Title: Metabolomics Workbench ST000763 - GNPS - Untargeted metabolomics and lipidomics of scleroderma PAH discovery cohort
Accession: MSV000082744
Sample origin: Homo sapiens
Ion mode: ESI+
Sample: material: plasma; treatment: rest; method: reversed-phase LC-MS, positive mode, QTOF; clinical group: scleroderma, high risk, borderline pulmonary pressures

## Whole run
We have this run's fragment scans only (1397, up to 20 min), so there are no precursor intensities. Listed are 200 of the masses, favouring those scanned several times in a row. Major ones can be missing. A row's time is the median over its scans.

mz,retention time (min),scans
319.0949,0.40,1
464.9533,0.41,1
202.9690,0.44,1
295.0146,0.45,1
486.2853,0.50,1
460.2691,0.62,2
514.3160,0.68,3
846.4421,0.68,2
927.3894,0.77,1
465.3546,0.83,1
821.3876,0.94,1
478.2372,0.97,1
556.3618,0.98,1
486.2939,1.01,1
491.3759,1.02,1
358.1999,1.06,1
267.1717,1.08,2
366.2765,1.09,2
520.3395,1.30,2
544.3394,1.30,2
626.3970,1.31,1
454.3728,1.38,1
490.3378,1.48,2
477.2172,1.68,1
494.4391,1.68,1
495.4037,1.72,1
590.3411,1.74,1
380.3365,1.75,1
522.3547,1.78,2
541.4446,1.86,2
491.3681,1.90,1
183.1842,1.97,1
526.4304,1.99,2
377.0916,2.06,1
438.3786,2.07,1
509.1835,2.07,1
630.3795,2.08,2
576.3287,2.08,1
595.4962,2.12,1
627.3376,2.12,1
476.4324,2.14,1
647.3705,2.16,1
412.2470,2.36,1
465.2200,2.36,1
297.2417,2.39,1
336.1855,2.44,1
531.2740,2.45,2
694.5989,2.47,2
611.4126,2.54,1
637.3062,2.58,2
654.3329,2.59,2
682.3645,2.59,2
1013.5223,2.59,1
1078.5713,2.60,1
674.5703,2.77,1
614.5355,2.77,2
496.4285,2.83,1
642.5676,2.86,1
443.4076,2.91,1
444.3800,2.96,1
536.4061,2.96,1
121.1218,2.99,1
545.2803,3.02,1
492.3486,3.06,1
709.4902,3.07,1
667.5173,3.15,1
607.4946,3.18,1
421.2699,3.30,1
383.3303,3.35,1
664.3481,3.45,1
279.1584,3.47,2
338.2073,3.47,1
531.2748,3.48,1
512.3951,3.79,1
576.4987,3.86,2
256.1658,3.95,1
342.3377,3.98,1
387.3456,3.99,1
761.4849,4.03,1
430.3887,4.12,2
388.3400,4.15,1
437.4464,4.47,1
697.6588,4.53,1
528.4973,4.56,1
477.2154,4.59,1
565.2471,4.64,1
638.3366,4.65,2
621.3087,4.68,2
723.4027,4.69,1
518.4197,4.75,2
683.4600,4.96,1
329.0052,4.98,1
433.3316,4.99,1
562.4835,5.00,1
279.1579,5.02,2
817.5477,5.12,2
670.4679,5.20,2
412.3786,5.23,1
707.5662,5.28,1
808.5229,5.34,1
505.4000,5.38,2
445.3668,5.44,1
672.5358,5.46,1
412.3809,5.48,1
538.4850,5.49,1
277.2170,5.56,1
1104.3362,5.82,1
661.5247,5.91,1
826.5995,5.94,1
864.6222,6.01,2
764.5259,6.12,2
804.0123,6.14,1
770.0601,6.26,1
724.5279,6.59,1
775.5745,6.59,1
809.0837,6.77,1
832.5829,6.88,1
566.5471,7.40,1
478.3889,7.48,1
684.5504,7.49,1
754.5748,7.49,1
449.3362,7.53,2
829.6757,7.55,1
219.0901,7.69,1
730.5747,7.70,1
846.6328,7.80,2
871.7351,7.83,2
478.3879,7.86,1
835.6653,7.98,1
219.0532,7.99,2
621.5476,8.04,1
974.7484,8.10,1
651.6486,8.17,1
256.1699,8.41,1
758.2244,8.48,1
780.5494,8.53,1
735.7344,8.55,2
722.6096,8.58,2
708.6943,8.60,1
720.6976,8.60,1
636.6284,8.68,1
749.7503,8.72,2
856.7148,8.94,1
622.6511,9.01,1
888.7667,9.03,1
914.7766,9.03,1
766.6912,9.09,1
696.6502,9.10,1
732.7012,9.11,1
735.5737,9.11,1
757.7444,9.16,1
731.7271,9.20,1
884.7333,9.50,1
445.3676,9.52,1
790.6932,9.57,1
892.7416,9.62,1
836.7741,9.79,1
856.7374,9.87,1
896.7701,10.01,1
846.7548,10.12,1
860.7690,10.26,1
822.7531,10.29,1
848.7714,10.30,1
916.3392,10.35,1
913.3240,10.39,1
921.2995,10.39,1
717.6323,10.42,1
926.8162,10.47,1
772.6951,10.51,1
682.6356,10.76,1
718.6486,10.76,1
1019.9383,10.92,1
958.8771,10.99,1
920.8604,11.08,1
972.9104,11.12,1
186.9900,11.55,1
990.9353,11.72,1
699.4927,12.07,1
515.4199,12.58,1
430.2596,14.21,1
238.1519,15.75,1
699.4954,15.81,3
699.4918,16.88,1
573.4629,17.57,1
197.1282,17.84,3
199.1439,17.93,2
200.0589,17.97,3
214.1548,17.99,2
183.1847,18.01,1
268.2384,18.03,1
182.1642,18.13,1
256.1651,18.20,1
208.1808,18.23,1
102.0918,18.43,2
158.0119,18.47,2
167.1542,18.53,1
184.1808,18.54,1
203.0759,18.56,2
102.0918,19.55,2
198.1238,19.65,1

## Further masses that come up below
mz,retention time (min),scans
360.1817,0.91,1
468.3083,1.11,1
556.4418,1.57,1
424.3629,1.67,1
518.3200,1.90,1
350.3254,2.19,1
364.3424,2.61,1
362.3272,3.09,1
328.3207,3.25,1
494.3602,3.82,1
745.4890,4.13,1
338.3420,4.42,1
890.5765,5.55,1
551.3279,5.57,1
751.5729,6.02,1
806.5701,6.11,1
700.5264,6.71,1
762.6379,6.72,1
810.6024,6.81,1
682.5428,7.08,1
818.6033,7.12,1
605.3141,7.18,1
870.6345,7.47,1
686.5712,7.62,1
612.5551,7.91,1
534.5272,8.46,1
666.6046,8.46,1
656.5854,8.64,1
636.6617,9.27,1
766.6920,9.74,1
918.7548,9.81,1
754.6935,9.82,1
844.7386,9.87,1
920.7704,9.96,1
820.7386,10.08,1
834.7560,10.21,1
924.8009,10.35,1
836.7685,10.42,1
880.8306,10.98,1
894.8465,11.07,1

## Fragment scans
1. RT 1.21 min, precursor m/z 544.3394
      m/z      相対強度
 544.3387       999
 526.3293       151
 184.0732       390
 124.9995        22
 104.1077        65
lysophosphatidylcholine; LPC 20:4; C28H50NO7P; [M+H]+.
Peaks: 544.3387 C28H51NO7P+ precursor; 526.3293 C28H49NO6P+; 184.0732 C5H15NO4P+; 124.9995 C2H6O4P+; 104.1077 C5H14NO+

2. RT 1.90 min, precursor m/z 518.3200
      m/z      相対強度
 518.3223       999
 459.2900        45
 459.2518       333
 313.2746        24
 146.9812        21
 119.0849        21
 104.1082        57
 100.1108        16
Tentative: LPC 16:0 (C24H50NO7P, [M+Na]+). Compound class: lysophosphatidylcholine.
Peaks: 518.3223 C24H50NNaO7P+ precursor; 459.2518 C21H41NaO7P+; 313.2746 C19H37O3+; 146.9812 C2H5NaO4P+; 104.1082 C5H14NO+

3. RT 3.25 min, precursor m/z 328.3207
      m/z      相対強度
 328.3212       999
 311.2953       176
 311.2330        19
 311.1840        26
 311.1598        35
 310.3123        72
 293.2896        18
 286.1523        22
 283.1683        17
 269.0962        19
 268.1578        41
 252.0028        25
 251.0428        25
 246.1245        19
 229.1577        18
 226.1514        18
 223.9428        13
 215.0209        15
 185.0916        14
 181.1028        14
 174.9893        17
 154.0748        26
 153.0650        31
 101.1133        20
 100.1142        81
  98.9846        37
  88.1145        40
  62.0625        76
[M+H]+ of C20H41NO2; a weak lead is NAE 18:0, CCCCCCCCCCCCCCCCCC(=O)NCCO or something close to it.

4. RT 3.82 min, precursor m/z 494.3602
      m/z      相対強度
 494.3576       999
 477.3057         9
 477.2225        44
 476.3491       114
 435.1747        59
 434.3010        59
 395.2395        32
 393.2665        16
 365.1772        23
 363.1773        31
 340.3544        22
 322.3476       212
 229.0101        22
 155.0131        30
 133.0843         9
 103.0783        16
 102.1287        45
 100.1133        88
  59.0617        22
A weak lead: LPE O-20:1, C25H52NO6P, [M+H]+.
Peaks: 494.3576 C25H53NO6P+ precursor; 476.3491 C25H51NO5P+; 434.3010 C22H45NO5P+; 322.3476 C22H44N+; 102.1287 C6H16N+; 100.1133 C6H14N+

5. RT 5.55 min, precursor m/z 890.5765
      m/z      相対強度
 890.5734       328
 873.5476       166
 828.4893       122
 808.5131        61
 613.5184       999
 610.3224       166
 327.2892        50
[M+NH4]+ of PI 37:4, C46H81O13P (rule-based lipid annotation).
Peaks: 890.5734 C46H85NO13P+ precursor; 873.5476 C46H82O13P+; 808.5131 C44H75NO10P+; 613.5184 C40H69O4+; 327.2892 C20H39O3+

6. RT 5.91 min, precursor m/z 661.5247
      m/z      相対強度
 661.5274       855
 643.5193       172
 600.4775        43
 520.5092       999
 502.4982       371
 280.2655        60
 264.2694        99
Likely the lipid PE-Cer 34:1;O2 (C36H73N2O6P, [M+H]+).
Peaks: 661.5274 C36H74N2O6P+ precursor; 643.5193 C36H72N2O5P+; 600.4775 C34H67NO5P+; 520.5092 C34H66NO2+; 502.4982 C34H64NO+; 280.2655 C18H34NO+; 264.2694 C18H34N+

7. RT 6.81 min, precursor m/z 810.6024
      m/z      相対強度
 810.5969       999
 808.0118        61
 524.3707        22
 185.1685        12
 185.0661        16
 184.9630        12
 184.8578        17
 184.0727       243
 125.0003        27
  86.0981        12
phosphatidylcholine; PC 38:4; C46H84NO8P; [M+H]+.
Peaks: 810.5969 C46H85NO8P+ precursor; 524.3707 C26H55NO7P+; 184.0727 C5H15NO4P+; 125.0003 C2H6O4P+

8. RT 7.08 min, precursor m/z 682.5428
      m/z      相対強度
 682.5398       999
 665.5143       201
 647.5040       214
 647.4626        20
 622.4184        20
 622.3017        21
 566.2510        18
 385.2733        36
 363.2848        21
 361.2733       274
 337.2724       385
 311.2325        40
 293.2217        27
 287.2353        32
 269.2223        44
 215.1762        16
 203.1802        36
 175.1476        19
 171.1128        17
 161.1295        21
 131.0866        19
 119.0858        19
Lipid: DG 40:8 (C43H68O5, [M+NH4]+).
Peaks: 682.5398 C43H72NO5+ precursor; 665.5143 C43H69O5+; 647.5040 C43H67O4+; 385.2733 C25H37O3+; 361.2733 C23H37O3+; 337.2724 C21H37O3+; 203.1802 C15H23+; 175.1476 C13H19+; 131.0866 C10H11+; 119.0858 C9H11+

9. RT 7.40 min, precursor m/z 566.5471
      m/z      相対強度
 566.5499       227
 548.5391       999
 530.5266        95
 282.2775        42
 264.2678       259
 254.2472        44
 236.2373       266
A weak lead: Cer 36:1;O2, C36H71NO3, [M+H]+.
Peaks: 566.5499 C36H72NO3+ precursor; 548.5391 C36H70NO2+; 264.2678 C18H34N+; 254.2472 C16H32NO+; 236.2373 C16H30N+

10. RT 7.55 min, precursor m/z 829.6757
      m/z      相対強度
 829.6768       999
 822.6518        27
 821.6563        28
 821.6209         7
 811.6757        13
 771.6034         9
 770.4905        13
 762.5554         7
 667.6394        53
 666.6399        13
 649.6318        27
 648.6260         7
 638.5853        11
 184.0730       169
A weak lead: SM 42:2;O3, C47H93N2O7P, [M+H]+.
Peaks: 829.6768 C47H94N2O7P+ precursor; 771.6034 C43H84N2O7P+; 666.6399 C42H84NO4+; 649.6318 C46H81O+; 648.6260 C42H82NO3+; 184.0730 C5H15NO4P+

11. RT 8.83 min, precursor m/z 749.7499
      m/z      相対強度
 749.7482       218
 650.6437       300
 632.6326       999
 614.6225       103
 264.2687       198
[M+NH4]+ of Cer 48:2;O2, C48H93NO3.
Peaks: 749.7482 C48H97N2O3+ precursor; 650.6437 C42H84NO3+; 632.6326 C42H82NO2+; 264.2687 C18H34N+

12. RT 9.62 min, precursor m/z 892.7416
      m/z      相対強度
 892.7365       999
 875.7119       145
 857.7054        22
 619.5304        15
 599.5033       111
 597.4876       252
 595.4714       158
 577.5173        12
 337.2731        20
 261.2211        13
triacylglycerol; TG 54:8; C57H94O6; [M+NH4]+. Only the total of carbons and double bonds is known.
Peaks: 892.7365 C57H98NO6+ precursor; 875.7119 C57H95O6+; 857.7054 C57H93O5+; 619.5304 C39H71O5+; 599.5033 C39H67O4+; 597.4876 C39H65O4+; 595.4714 C39H63O4+; 577.5173 C37H69O4+; 337.2731 C21H37O3+; 261.2211 C18H29O+

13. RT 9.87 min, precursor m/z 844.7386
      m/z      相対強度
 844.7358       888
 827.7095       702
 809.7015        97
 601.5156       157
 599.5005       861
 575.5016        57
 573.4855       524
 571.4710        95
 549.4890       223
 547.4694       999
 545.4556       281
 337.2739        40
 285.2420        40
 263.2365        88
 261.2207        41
triacylglycerol; TG 50:4; C53H94O6; [M+NH4]+.
Peaks: 844.7358 C53H98NO6+ precursor; 827.7095 C53H95O6+; 809.7015 C53H93O5+; 599.5005 C39H67O4+; 575.5016 C37H67O4+; 573.4855 C37H65O4+; 571.4710 C37H63O4+; 549.4890 C35H65O4+; 547.4694 C35H63O4+; 545.4556 C35H61O4+; 337.2739 C21H37O3+; 285.2420 C17H33O3+; 263.2365 C18H31O+; 261.2207 C18H29O+

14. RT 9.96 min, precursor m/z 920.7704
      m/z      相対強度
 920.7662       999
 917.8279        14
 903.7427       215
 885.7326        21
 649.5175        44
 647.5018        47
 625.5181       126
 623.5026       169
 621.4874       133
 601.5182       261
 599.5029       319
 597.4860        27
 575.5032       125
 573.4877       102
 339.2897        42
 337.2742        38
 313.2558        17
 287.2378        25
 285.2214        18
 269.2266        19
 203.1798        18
[M+NH4]+ of TG 56:8, C59H98O6 (rule-based lipid annotation).
Peaks: 920.7662 C59H102NO6+ precursor; 903.7427 C59H99O6+; 885.7326 C59H97O5+; 649.5175 C43H69O4+; 647.5018 C43H67O4+; 625.5181 C41H69O4+; 623.5026 C41H67O4+; 621.4874 C41H65O4+; 601.5182 C39H69O4+; 599.5029 C39H67O4+; 597.4860 C39H65O4+; 575.5032 C37H67O4+; 573.4877 C37H65O4+; 339.2897 C21H39O3+; 337.2742 C21H37O3+; 287.2378 C20H31O+; 285.2214 C20H29O+; 269.2266 C20H29+; 203.1798 C15H23+

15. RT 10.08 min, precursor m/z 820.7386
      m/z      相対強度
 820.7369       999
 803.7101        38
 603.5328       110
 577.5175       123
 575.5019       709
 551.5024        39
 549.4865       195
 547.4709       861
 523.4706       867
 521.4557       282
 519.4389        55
triacylglycerol; TG 48:2; C51H94O6; [M+NH4]+.
Peaks: 820.7369 C51H98NO6+ precursor; 803.7101 C51H95O6+; 603.5328 C39H71O4+; 577.5175 C37H69O4+; 575.5019 C37H67O4+; 551.5024 C35H67O4+; 549.4865 C35H65O4+; 547.4709 C35H63O4+; 523.4706 C33H63O4+; 521.4557 C33H61O4+; 519.4389 C33H59O4+

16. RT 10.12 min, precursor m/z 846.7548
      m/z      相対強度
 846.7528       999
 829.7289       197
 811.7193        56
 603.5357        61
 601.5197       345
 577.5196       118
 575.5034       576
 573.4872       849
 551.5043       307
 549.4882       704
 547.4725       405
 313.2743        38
triacylglycerol; TG 50:3; C53H96O6; [M+NH4]+. Only the total of carbons and double bonds is known.
Peaks: 846.7528 C53H100NO6+ precursor; 829.7289 C53H97O6+; 811.7193 C53H95O5+; 603.5357 C39H71O4+; 601.5197 C39H69O4+; 577.5196 C37H69O4+; 575.5034 C37H67O4+; 573.4872 C37H65O4+; 551.5043 C35H67O4+; 549.4882 C35H65O4+; 547.4725 C35H63O4+; 313.2743 C19H37O3+

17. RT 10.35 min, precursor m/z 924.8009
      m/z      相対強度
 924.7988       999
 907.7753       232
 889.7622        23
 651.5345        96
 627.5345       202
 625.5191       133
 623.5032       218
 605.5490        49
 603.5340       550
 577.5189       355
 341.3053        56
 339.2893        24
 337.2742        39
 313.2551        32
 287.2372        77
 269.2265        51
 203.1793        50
Lipid: TG 56:6 (C59H102O6, [M+NH4]+).
Peaks: 924.7988 C59H106NO6+ precursor; 907.7753 C59H103O6+; 889.7622 C59H101O5+; 651.5345 C43H71O4+; 627.5345 C41H71O4+; 625.5191 C41H69O4+; 623.5032 C41H67O4+; 605.5490 C39H73O4+; 603.5340 C39H71O4+; 577.5189 C37H69O4+; 341.3053 C21H41O3+; 339.2893 C21H39O3+; 337.2742 C21H37O3+; 287.2372 C20H31O+; 269.2265 C20H29+; 203.1793 C15H23+

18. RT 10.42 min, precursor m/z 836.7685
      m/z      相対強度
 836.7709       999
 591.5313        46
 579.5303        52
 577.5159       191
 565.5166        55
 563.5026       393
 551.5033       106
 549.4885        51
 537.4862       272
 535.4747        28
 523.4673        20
[M+NH4]+ of TG 49:1, C52H98O6 (rule-based lipid annotation).
Peaks: 836.7709 C52H102NO6+ precursor; 565.5166 C36H69O4+; 563.5026 C36H67O4+; 551.5033 C35H67O4+; 549.4885 C35H65O4+; 537.4862 C34H65O4+; 535.4747 C34H63O4+

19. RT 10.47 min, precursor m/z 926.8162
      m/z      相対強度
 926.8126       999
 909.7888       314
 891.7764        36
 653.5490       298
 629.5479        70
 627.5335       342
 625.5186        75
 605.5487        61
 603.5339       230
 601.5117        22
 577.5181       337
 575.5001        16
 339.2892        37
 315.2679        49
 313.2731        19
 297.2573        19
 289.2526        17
Lipid: TG 56:5 (C59H104O6, [M+NH4]+).
Peaks: 926.8126 C59H108NO6+ precursor; 909.7888 C59H105O6+; 891.7764 C59H103O5+; 653.5490 C43H73O4+; 629.5479 C41H73O4+; 627.5335 C41H71O4+; 625.5186 C41H69O4+; 605.5487 C39H73O4+; 603.5339 C39H71O4+; 577.5181 C37H69O4+; 339.2892 C21H39O3+; 315.2679 C22H35O+; 313.2731 C19H37O3+; 297.2573 C22H33+; 289.2526 C20H33O+

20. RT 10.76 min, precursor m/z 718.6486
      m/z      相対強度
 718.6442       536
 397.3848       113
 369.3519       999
Lipid: CE 22:4 (C49H80O2, [M+NH4]+). The chain is known only by its carbons and double bonds.
Peaks: 718.6442 C49H84NO2+ precursor; 397.3848 C29H49+; 369.3519 C27H45+

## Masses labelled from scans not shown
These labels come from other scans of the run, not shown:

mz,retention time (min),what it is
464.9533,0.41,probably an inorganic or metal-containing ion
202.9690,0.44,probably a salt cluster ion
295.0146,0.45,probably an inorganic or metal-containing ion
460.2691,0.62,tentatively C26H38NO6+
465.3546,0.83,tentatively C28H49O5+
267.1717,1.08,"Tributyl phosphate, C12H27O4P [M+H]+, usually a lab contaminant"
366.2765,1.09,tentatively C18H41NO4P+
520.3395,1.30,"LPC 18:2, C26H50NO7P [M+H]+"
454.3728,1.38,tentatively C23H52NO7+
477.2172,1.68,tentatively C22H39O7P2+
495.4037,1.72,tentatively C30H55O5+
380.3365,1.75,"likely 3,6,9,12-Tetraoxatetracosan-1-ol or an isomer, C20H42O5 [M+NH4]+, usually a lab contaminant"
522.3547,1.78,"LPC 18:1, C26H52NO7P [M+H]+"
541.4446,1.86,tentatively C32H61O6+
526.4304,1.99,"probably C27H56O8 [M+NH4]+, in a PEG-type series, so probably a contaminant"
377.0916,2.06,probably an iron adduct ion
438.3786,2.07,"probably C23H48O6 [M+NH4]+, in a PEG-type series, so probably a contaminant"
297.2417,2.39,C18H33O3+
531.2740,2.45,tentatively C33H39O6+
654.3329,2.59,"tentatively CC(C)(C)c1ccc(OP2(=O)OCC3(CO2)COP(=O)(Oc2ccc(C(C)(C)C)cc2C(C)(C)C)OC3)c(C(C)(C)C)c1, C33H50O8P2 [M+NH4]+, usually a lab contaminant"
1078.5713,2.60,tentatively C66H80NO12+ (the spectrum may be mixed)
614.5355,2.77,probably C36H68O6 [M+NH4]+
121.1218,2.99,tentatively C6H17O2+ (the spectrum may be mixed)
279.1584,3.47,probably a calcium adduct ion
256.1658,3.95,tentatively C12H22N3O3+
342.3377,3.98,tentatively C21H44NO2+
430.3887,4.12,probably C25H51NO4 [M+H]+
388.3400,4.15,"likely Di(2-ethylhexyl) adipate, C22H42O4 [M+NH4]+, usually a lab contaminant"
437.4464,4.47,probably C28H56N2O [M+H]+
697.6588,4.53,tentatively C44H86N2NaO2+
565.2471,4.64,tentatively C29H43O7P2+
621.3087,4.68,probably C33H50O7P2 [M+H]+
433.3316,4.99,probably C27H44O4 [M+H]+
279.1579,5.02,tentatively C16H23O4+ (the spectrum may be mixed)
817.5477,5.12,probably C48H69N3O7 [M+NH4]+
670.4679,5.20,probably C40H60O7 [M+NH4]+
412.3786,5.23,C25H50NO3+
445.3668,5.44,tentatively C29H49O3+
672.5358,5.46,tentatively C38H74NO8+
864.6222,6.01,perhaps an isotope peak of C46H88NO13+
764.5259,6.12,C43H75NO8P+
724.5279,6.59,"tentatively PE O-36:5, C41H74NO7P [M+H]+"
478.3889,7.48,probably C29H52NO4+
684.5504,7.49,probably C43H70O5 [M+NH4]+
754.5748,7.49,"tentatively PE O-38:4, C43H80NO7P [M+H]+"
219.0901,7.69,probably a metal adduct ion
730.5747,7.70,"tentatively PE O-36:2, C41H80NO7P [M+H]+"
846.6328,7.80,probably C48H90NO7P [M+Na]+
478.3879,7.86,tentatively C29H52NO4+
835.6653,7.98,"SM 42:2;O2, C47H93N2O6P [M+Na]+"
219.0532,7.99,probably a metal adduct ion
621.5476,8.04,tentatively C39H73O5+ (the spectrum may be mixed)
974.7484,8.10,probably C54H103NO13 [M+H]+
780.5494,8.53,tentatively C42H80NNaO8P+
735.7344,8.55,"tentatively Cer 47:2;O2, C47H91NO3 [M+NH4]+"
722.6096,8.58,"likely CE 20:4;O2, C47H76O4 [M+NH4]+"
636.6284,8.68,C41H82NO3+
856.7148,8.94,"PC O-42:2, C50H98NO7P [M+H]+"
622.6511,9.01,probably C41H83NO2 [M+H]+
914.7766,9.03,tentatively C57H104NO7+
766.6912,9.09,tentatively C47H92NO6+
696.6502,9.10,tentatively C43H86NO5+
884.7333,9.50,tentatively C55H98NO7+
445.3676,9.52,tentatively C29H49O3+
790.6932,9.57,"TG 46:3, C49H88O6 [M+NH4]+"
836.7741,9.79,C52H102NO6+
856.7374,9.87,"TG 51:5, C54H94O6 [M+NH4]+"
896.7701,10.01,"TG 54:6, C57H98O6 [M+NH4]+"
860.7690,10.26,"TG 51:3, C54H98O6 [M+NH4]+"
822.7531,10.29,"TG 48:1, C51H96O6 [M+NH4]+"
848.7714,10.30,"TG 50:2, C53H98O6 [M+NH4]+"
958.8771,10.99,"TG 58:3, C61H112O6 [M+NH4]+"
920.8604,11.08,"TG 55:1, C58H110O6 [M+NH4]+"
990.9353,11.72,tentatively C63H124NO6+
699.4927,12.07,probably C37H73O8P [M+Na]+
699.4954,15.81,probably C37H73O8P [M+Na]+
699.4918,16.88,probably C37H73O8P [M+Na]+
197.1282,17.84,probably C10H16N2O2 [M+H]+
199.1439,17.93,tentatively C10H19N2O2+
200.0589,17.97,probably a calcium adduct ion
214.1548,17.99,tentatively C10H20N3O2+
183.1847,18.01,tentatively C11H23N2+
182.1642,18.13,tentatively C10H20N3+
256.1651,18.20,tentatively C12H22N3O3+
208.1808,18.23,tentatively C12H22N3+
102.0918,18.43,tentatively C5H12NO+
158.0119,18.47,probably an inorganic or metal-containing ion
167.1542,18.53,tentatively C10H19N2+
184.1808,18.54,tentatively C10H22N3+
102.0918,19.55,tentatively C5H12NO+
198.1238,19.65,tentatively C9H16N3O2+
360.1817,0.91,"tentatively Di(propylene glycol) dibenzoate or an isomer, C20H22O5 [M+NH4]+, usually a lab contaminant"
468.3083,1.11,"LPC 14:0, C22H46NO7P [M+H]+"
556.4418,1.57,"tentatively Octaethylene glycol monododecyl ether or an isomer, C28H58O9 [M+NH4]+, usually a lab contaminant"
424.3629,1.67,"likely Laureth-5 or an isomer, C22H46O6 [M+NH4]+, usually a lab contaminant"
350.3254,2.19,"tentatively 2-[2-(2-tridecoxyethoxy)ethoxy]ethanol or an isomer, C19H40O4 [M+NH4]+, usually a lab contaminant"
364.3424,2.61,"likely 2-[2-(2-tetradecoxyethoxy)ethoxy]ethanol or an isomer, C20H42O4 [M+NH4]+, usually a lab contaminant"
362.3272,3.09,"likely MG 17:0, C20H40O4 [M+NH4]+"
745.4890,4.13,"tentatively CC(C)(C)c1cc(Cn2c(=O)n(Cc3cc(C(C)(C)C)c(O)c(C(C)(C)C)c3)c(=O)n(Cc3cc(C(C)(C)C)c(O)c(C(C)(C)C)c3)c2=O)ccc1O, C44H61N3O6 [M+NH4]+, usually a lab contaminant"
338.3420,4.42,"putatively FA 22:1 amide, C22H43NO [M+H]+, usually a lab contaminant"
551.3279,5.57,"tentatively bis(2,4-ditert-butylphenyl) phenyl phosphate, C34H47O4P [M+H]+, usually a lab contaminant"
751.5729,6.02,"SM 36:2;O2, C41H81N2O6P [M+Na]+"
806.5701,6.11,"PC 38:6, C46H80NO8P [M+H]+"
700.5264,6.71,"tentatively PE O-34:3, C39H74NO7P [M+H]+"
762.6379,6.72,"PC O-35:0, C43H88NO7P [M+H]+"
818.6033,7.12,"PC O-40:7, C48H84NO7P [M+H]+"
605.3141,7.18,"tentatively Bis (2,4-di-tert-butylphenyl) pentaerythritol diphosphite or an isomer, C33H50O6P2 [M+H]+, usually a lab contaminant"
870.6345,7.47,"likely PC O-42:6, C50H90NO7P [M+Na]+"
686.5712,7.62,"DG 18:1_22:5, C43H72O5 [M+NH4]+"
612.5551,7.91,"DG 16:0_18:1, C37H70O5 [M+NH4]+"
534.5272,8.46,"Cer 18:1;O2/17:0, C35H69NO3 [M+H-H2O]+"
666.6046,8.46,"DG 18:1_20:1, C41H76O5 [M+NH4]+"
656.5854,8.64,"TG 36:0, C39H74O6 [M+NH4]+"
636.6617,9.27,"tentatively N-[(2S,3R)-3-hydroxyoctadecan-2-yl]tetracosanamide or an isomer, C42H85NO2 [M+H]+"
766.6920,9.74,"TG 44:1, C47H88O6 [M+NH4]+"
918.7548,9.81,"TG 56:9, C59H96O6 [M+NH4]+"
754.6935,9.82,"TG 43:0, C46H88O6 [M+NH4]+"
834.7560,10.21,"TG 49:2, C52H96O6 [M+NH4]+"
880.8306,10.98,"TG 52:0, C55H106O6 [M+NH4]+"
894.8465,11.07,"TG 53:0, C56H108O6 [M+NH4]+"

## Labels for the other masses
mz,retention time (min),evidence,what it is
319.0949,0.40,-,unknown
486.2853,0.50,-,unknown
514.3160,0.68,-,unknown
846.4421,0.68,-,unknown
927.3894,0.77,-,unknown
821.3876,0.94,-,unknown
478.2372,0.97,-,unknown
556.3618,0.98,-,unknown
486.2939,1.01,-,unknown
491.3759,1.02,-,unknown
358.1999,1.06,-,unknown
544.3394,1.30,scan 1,"LPC 20:4, C28H50NO7P [M+H]+"
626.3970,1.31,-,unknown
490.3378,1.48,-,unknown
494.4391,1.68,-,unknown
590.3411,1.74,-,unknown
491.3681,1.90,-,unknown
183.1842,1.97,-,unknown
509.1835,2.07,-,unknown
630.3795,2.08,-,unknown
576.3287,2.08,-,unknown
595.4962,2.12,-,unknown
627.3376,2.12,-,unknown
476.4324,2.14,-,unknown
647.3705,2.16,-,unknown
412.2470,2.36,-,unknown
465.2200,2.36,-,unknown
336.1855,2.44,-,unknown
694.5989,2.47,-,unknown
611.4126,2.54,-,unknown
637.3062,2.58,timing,"probably [M+H]+ of the molecule that gives 654.3329 (C33H50O8P2), usually a lab contaminant"
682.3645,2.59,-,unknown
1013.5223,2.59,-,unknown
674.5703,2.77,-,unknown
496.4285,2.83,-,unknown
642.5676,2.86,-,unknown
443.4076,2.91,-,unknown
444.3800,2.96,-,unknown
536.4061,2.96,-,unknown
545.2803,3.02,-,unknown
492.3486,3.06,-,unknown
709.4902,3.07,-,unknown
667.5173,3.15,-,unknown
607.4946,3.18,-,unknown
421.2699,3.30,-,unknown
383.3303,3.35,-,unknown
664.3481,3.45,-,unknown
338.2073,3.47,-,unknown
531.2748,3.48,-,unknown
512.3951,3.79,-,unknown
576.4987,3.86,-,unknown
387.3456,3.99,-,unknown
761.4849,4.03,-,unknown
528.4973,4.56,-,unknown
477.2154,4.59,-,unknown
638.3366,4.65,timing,probably [M+NH4]+ of the molecule that gives 621.3087 (C33H50O7P2)
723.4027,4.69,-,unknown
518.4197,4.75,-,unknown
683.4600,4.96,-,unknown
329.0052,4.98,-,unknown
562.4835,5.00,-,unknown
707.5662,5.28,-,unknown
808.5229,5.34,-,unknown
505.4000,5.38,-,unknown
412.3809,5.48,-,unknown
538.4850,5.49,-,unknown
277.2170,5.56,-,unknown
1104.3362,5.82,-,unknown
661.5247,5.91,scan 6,"likely PE-Cer 34:1;O2, C36H73N2O6P [M+H]+"
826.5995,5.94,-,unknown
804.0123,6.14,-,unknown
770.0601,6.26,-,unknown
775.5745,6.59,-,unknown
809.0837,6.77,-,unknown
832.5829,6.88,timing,probably [M+Na]+ of the molecule that gives 810.6024 (PC 38:4)
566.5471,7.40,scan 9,"tentatively Cer 36:1;O2, C36H71NO3 [M+H]+"
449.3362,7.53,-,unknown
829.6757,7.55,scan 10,"tentatively SM 42:2;O3, C47H93N2O7P [M+H]+"
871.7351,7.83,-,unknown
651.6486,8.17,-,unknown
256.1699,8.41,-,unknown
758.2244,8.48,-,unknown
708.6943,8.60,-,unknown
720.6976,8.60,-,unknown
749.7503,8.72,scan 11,"Cer 48:2;O2, C48H93NO3 [M+NH4]+"
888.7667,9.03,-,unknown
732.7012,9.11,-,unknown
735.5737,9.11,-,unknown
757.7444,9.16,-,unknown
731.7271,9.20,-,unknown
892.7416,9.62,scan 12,"TG 54:8, C57H94O6 [M+NH4]+"
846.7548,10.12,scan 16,"TG 50:3, C53H96O6 [M+NH4]+"
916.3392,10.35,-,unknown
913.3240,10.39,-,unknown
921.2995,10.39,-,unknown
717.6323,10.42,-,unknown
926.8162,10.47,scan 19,"TG 56:5, C59H104O6 [M+NH4]+"
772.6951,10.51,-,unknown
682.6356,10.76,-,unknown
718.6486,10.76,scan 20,"CE 22:4, C49H80O2 [M+NH4]+"
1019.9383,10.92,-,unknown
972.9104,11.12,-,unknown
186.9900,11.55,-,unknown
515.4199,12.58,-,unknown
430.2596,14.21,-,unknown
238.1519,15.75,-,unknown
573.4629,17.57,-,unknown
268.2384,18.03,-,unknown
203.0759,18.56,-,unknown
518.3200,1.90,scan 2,"tentatively LPC 16:0 or an isomer, C24H50NO7P [M+Na]+"
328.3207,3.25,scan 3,"tentatively NAE 18:0 or an isomer, C20H41NO2 [M+H]+"
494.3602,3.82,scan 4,"tentatively LPE O-20:1, C25H52NO6P [M+H]+"
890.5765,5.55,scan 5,"PI 37:4, C46H81O13P [M+NH4]+"
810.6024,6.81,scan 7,"PC 38:4, C46H84NO8P [M+H]+"
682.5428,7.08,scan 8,"DG 40:8, C43H68O5 [M+NH4]+"
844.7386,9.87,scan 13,"TG 50:4, C53H94O6 [M+NH4]+"
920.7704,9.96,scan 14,"TG 56:8, C59H98O6 [M+NH4]+"
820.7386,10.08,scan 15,"TG 48:2, C51H94O6 [M+NH4]+"
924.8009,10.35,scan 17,"TG 56:6, C59H102O6 [M+NH4]+"
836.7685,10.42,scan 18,"TG 49:1, C52H98O6 [M+NH4]+"

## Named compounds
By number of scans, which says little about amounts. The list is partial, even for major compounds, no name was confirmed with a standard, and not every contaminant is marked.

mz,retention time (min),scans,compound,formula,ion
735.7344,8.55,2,tentatively Cer 47:2;O2,C47H91NO3,[M+NH4]+
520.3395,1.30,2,LPC 18:2,C26H50NO7P,[M+H]+
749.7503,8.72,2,Cer 48:2;O2,C48H93NO3,[M+NH4]+
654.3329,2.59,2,"tentatively CC(C)(C)c1ccc(OP2(=O)OCC3(CO2)COP(=O)(Oc2ccc(C(C)(C)C)cc2C(C)(C)C)OC3)c(C(C)(C)C)c1, usually a lab contaminant",C33H50O8P2,[M+NH4]+
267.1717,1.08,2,"Tributyl phosphate, usually a lab contaminant",C12H27O4P,[M+H]+
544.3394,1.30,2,LPC 20:4,C28H50NO7P,[M+H]+
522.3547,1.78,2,LPC 18:1,C26H52NO7P,[M+H]+
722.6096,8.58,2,likely CE 20:4;O2,C47H76O4,[M+NH4]+
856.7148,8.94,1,PC O-42:2,C50H98NO7P,[M+H]+
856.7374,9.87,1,TG 51:5,C54H94O6,[M+NH4]+
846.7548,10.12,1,TG 50:3,C53H96O6,[M+NH4]+
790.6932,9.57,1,TG 46:3,C49H88O6,[M+NH4]+
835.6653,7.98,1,SM 42:2;O2,C47H93N2O6P,[M+Na]+
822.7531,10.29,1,TG 48:1,C51H96O6,[M+NH4]+
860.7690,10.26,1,TG 51:3,C54H98O6,[M+NH4]+
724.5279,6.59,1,tentatively PE O-36:5,C41H74NO7P,[M+H]+
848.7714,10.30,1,TG 50:2,C53H98O6,[M+NH4]+
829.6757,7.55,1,tentatively SM 42:2;O3,C47H93N2O7P,[M+H]+
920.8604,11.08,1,TG 55:1,C58H110O6,[M+NH4]+
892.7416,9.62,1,TG 54:8,C57H94O6,[M+NH4]+
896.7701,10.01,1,TG 54:6,C57H98O6,[M+NH4]+
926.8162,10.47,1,TG 56:5,C59H104O6,[M+NH4]+
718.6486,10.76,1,CE 22:4,C49H80O2,[M+NH4]+
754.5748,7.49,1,tentatively PE O-38:4,C43H80NO7P,[M+H]+
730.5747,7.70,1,tentatively PE O-36:2,C41H80NO7P,[M+H]+
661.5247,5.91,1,likely PE-Cer 34:1;O2,C36H73N2O6P,[M+H]+
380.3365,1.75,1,"likely 3,6,9,12-Tetraoxatetracosan-1-ol or an isomer, usually a lab contaminant",C20H42O5,[M+NH4]+
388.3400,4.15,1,"likely Di(2-ethylhexyl) adipate, usually a lab contaminant",C22H42O4,[M+NH4]+
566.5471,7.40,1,tentatively Cer 36:1;O2,C36H71NO3,[M+H]+
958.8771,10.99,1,TG 58:3,C61H112O6,[M+NH4]+
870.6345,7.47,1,likely PC O-42:6,C50H90NO7P,[M+Na]+
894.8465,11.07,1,TG 53:0,C56H108O6,[M+NH4]+
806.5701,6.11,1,PC 38:6,C46H80NO8P,[M+H]+
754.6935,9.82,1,TG 43:0,C46H88O6,[M+NH4]+
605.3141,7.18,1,"tentatively Bis (2,4-di-tert-butylphenyl) pentaerythritol diphosphite or an isomer, usually a lab contaminant",C33H50O6P2,[M+H]+
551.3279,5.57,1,"tentatively bis(2,4-ditert-butylphenyl) phenyl phosphate, usually a lab contaminant",C34H47O4P,[M+H]+
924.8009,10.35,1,TG 56:6,C59H102O6,[M+NH4]+
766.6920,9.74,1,TG 44:1,C47H88O6,[M+NH4]+
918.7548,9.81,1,TG 56:9,C59H96O6,[M+NH4]+
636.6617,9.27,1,"tentatively N-[(2S,3R)-3-hydroxyoctadecan-2-yl]tetracosanamide or an isomer",C42H85NO2,[M+H]+
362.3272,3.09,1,likely MG 17:0,C20H40O4,[M+NH4]+
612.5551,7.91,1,DG 16:0_18:1,C37H70O5,[M+NH4]+
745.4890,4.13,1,"tentatively CC(C)(C)c1cc(Cn2c(=O)n(Cc3cc(C(C)(C)C)c(O)c(C(C)(C)C)c3)c(=O)n(Cc3cc(C(C)(C)C)c(O)c(C(C)(C)C)c3)c2=O)ccc1O, usually a lab contaminant",C44H61N3O6,[M+NH4]+
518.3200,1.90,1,tentatively LPC 16:0 or an isomer,C24H50NO7P,[M+Na]+
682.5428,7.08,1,DG 40:8,C43H68O5,[M+NH4]+
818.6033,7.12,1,PC O-40:7,C48H84NO7P,[M+H]+
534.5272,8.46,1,Cer 18:1;O2/17:0,C35H69NO3,[M+H-H2O]+
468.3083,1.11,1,LPC 14:0,C22H46NO7P,[M+H]+
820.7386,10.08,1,TG 48:2,C51H94O6,[M+NH4]+
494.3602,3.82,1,tentatively LPE O-20:1,C25H52NO6P,[M+H]+
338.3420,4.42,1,"putatively FA 22:1 amide, usually a lab contaminant",C22H43NO,[M+H]+
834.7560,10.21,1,TG 49:2,C52H96O6,[M+NH4]+
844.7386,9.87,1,TG 50:4,C53H94O6,[M+NH4]+
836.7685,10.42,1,TG 49:1,C52H98O6,[M+NH4]+
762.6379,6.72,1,PC O-35:0,C43H88NO7P,[M+H]+
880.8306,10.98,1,TG 52:0,C55H106O6,[M+NH4]+
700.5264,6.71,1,tentatively PE O-34:3,C39H74NO7P,[M+H]+
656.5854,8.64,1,TG 36:0,C39H74O6,[M+NH4]+
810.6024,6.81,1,PC 38:4,C46H84NO8P,[M+H]+
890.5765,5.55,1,PI 37:4,C46H81O13P,[M+NH4]+
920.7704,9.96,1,TG 56:8,C59H98O6,[M+NH4]+
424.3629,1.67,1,"likely Laureth-5 or an isomer, usually a lab contaminant",C22H46O6,[M+NH4]+
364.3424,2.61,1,"likely 2-[2-(2-tetradecoxyethoxy)ethoxy]ethanol or an isomer, usually a lab contaminant",C20H42O4,[M+NH4]+
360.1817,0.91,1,"tentatively Di(propylene glycol) dibenzoate or an isomer, usually a lab contaminant",C20H22O5,[M+NH4]+
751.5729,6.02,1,SM 36:2;O2,C41H81N2O6P,[M+Na]+
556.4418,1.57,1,"tentatively Octaethylene glycol monododecyl ether or an isomer, usually a lab contaminant",C28H58O9,[M+NH4]+
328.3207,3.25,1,tentatively NAE 18:0 or an isomer,C20H41NO2,[M+H]+
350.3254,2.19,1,"tentatively 2-[2-(2-tridecoxyethoxy)ethoxy]ethanol or an isomer, usually a lab contaminant",C19H40O4,[M+NH4]+
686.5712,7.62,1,DG 18:1_22:5,C43H72O5,[M+NH4]+
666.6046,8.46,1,DG 18:1_20:1,C41H76O5,[M+NH4]+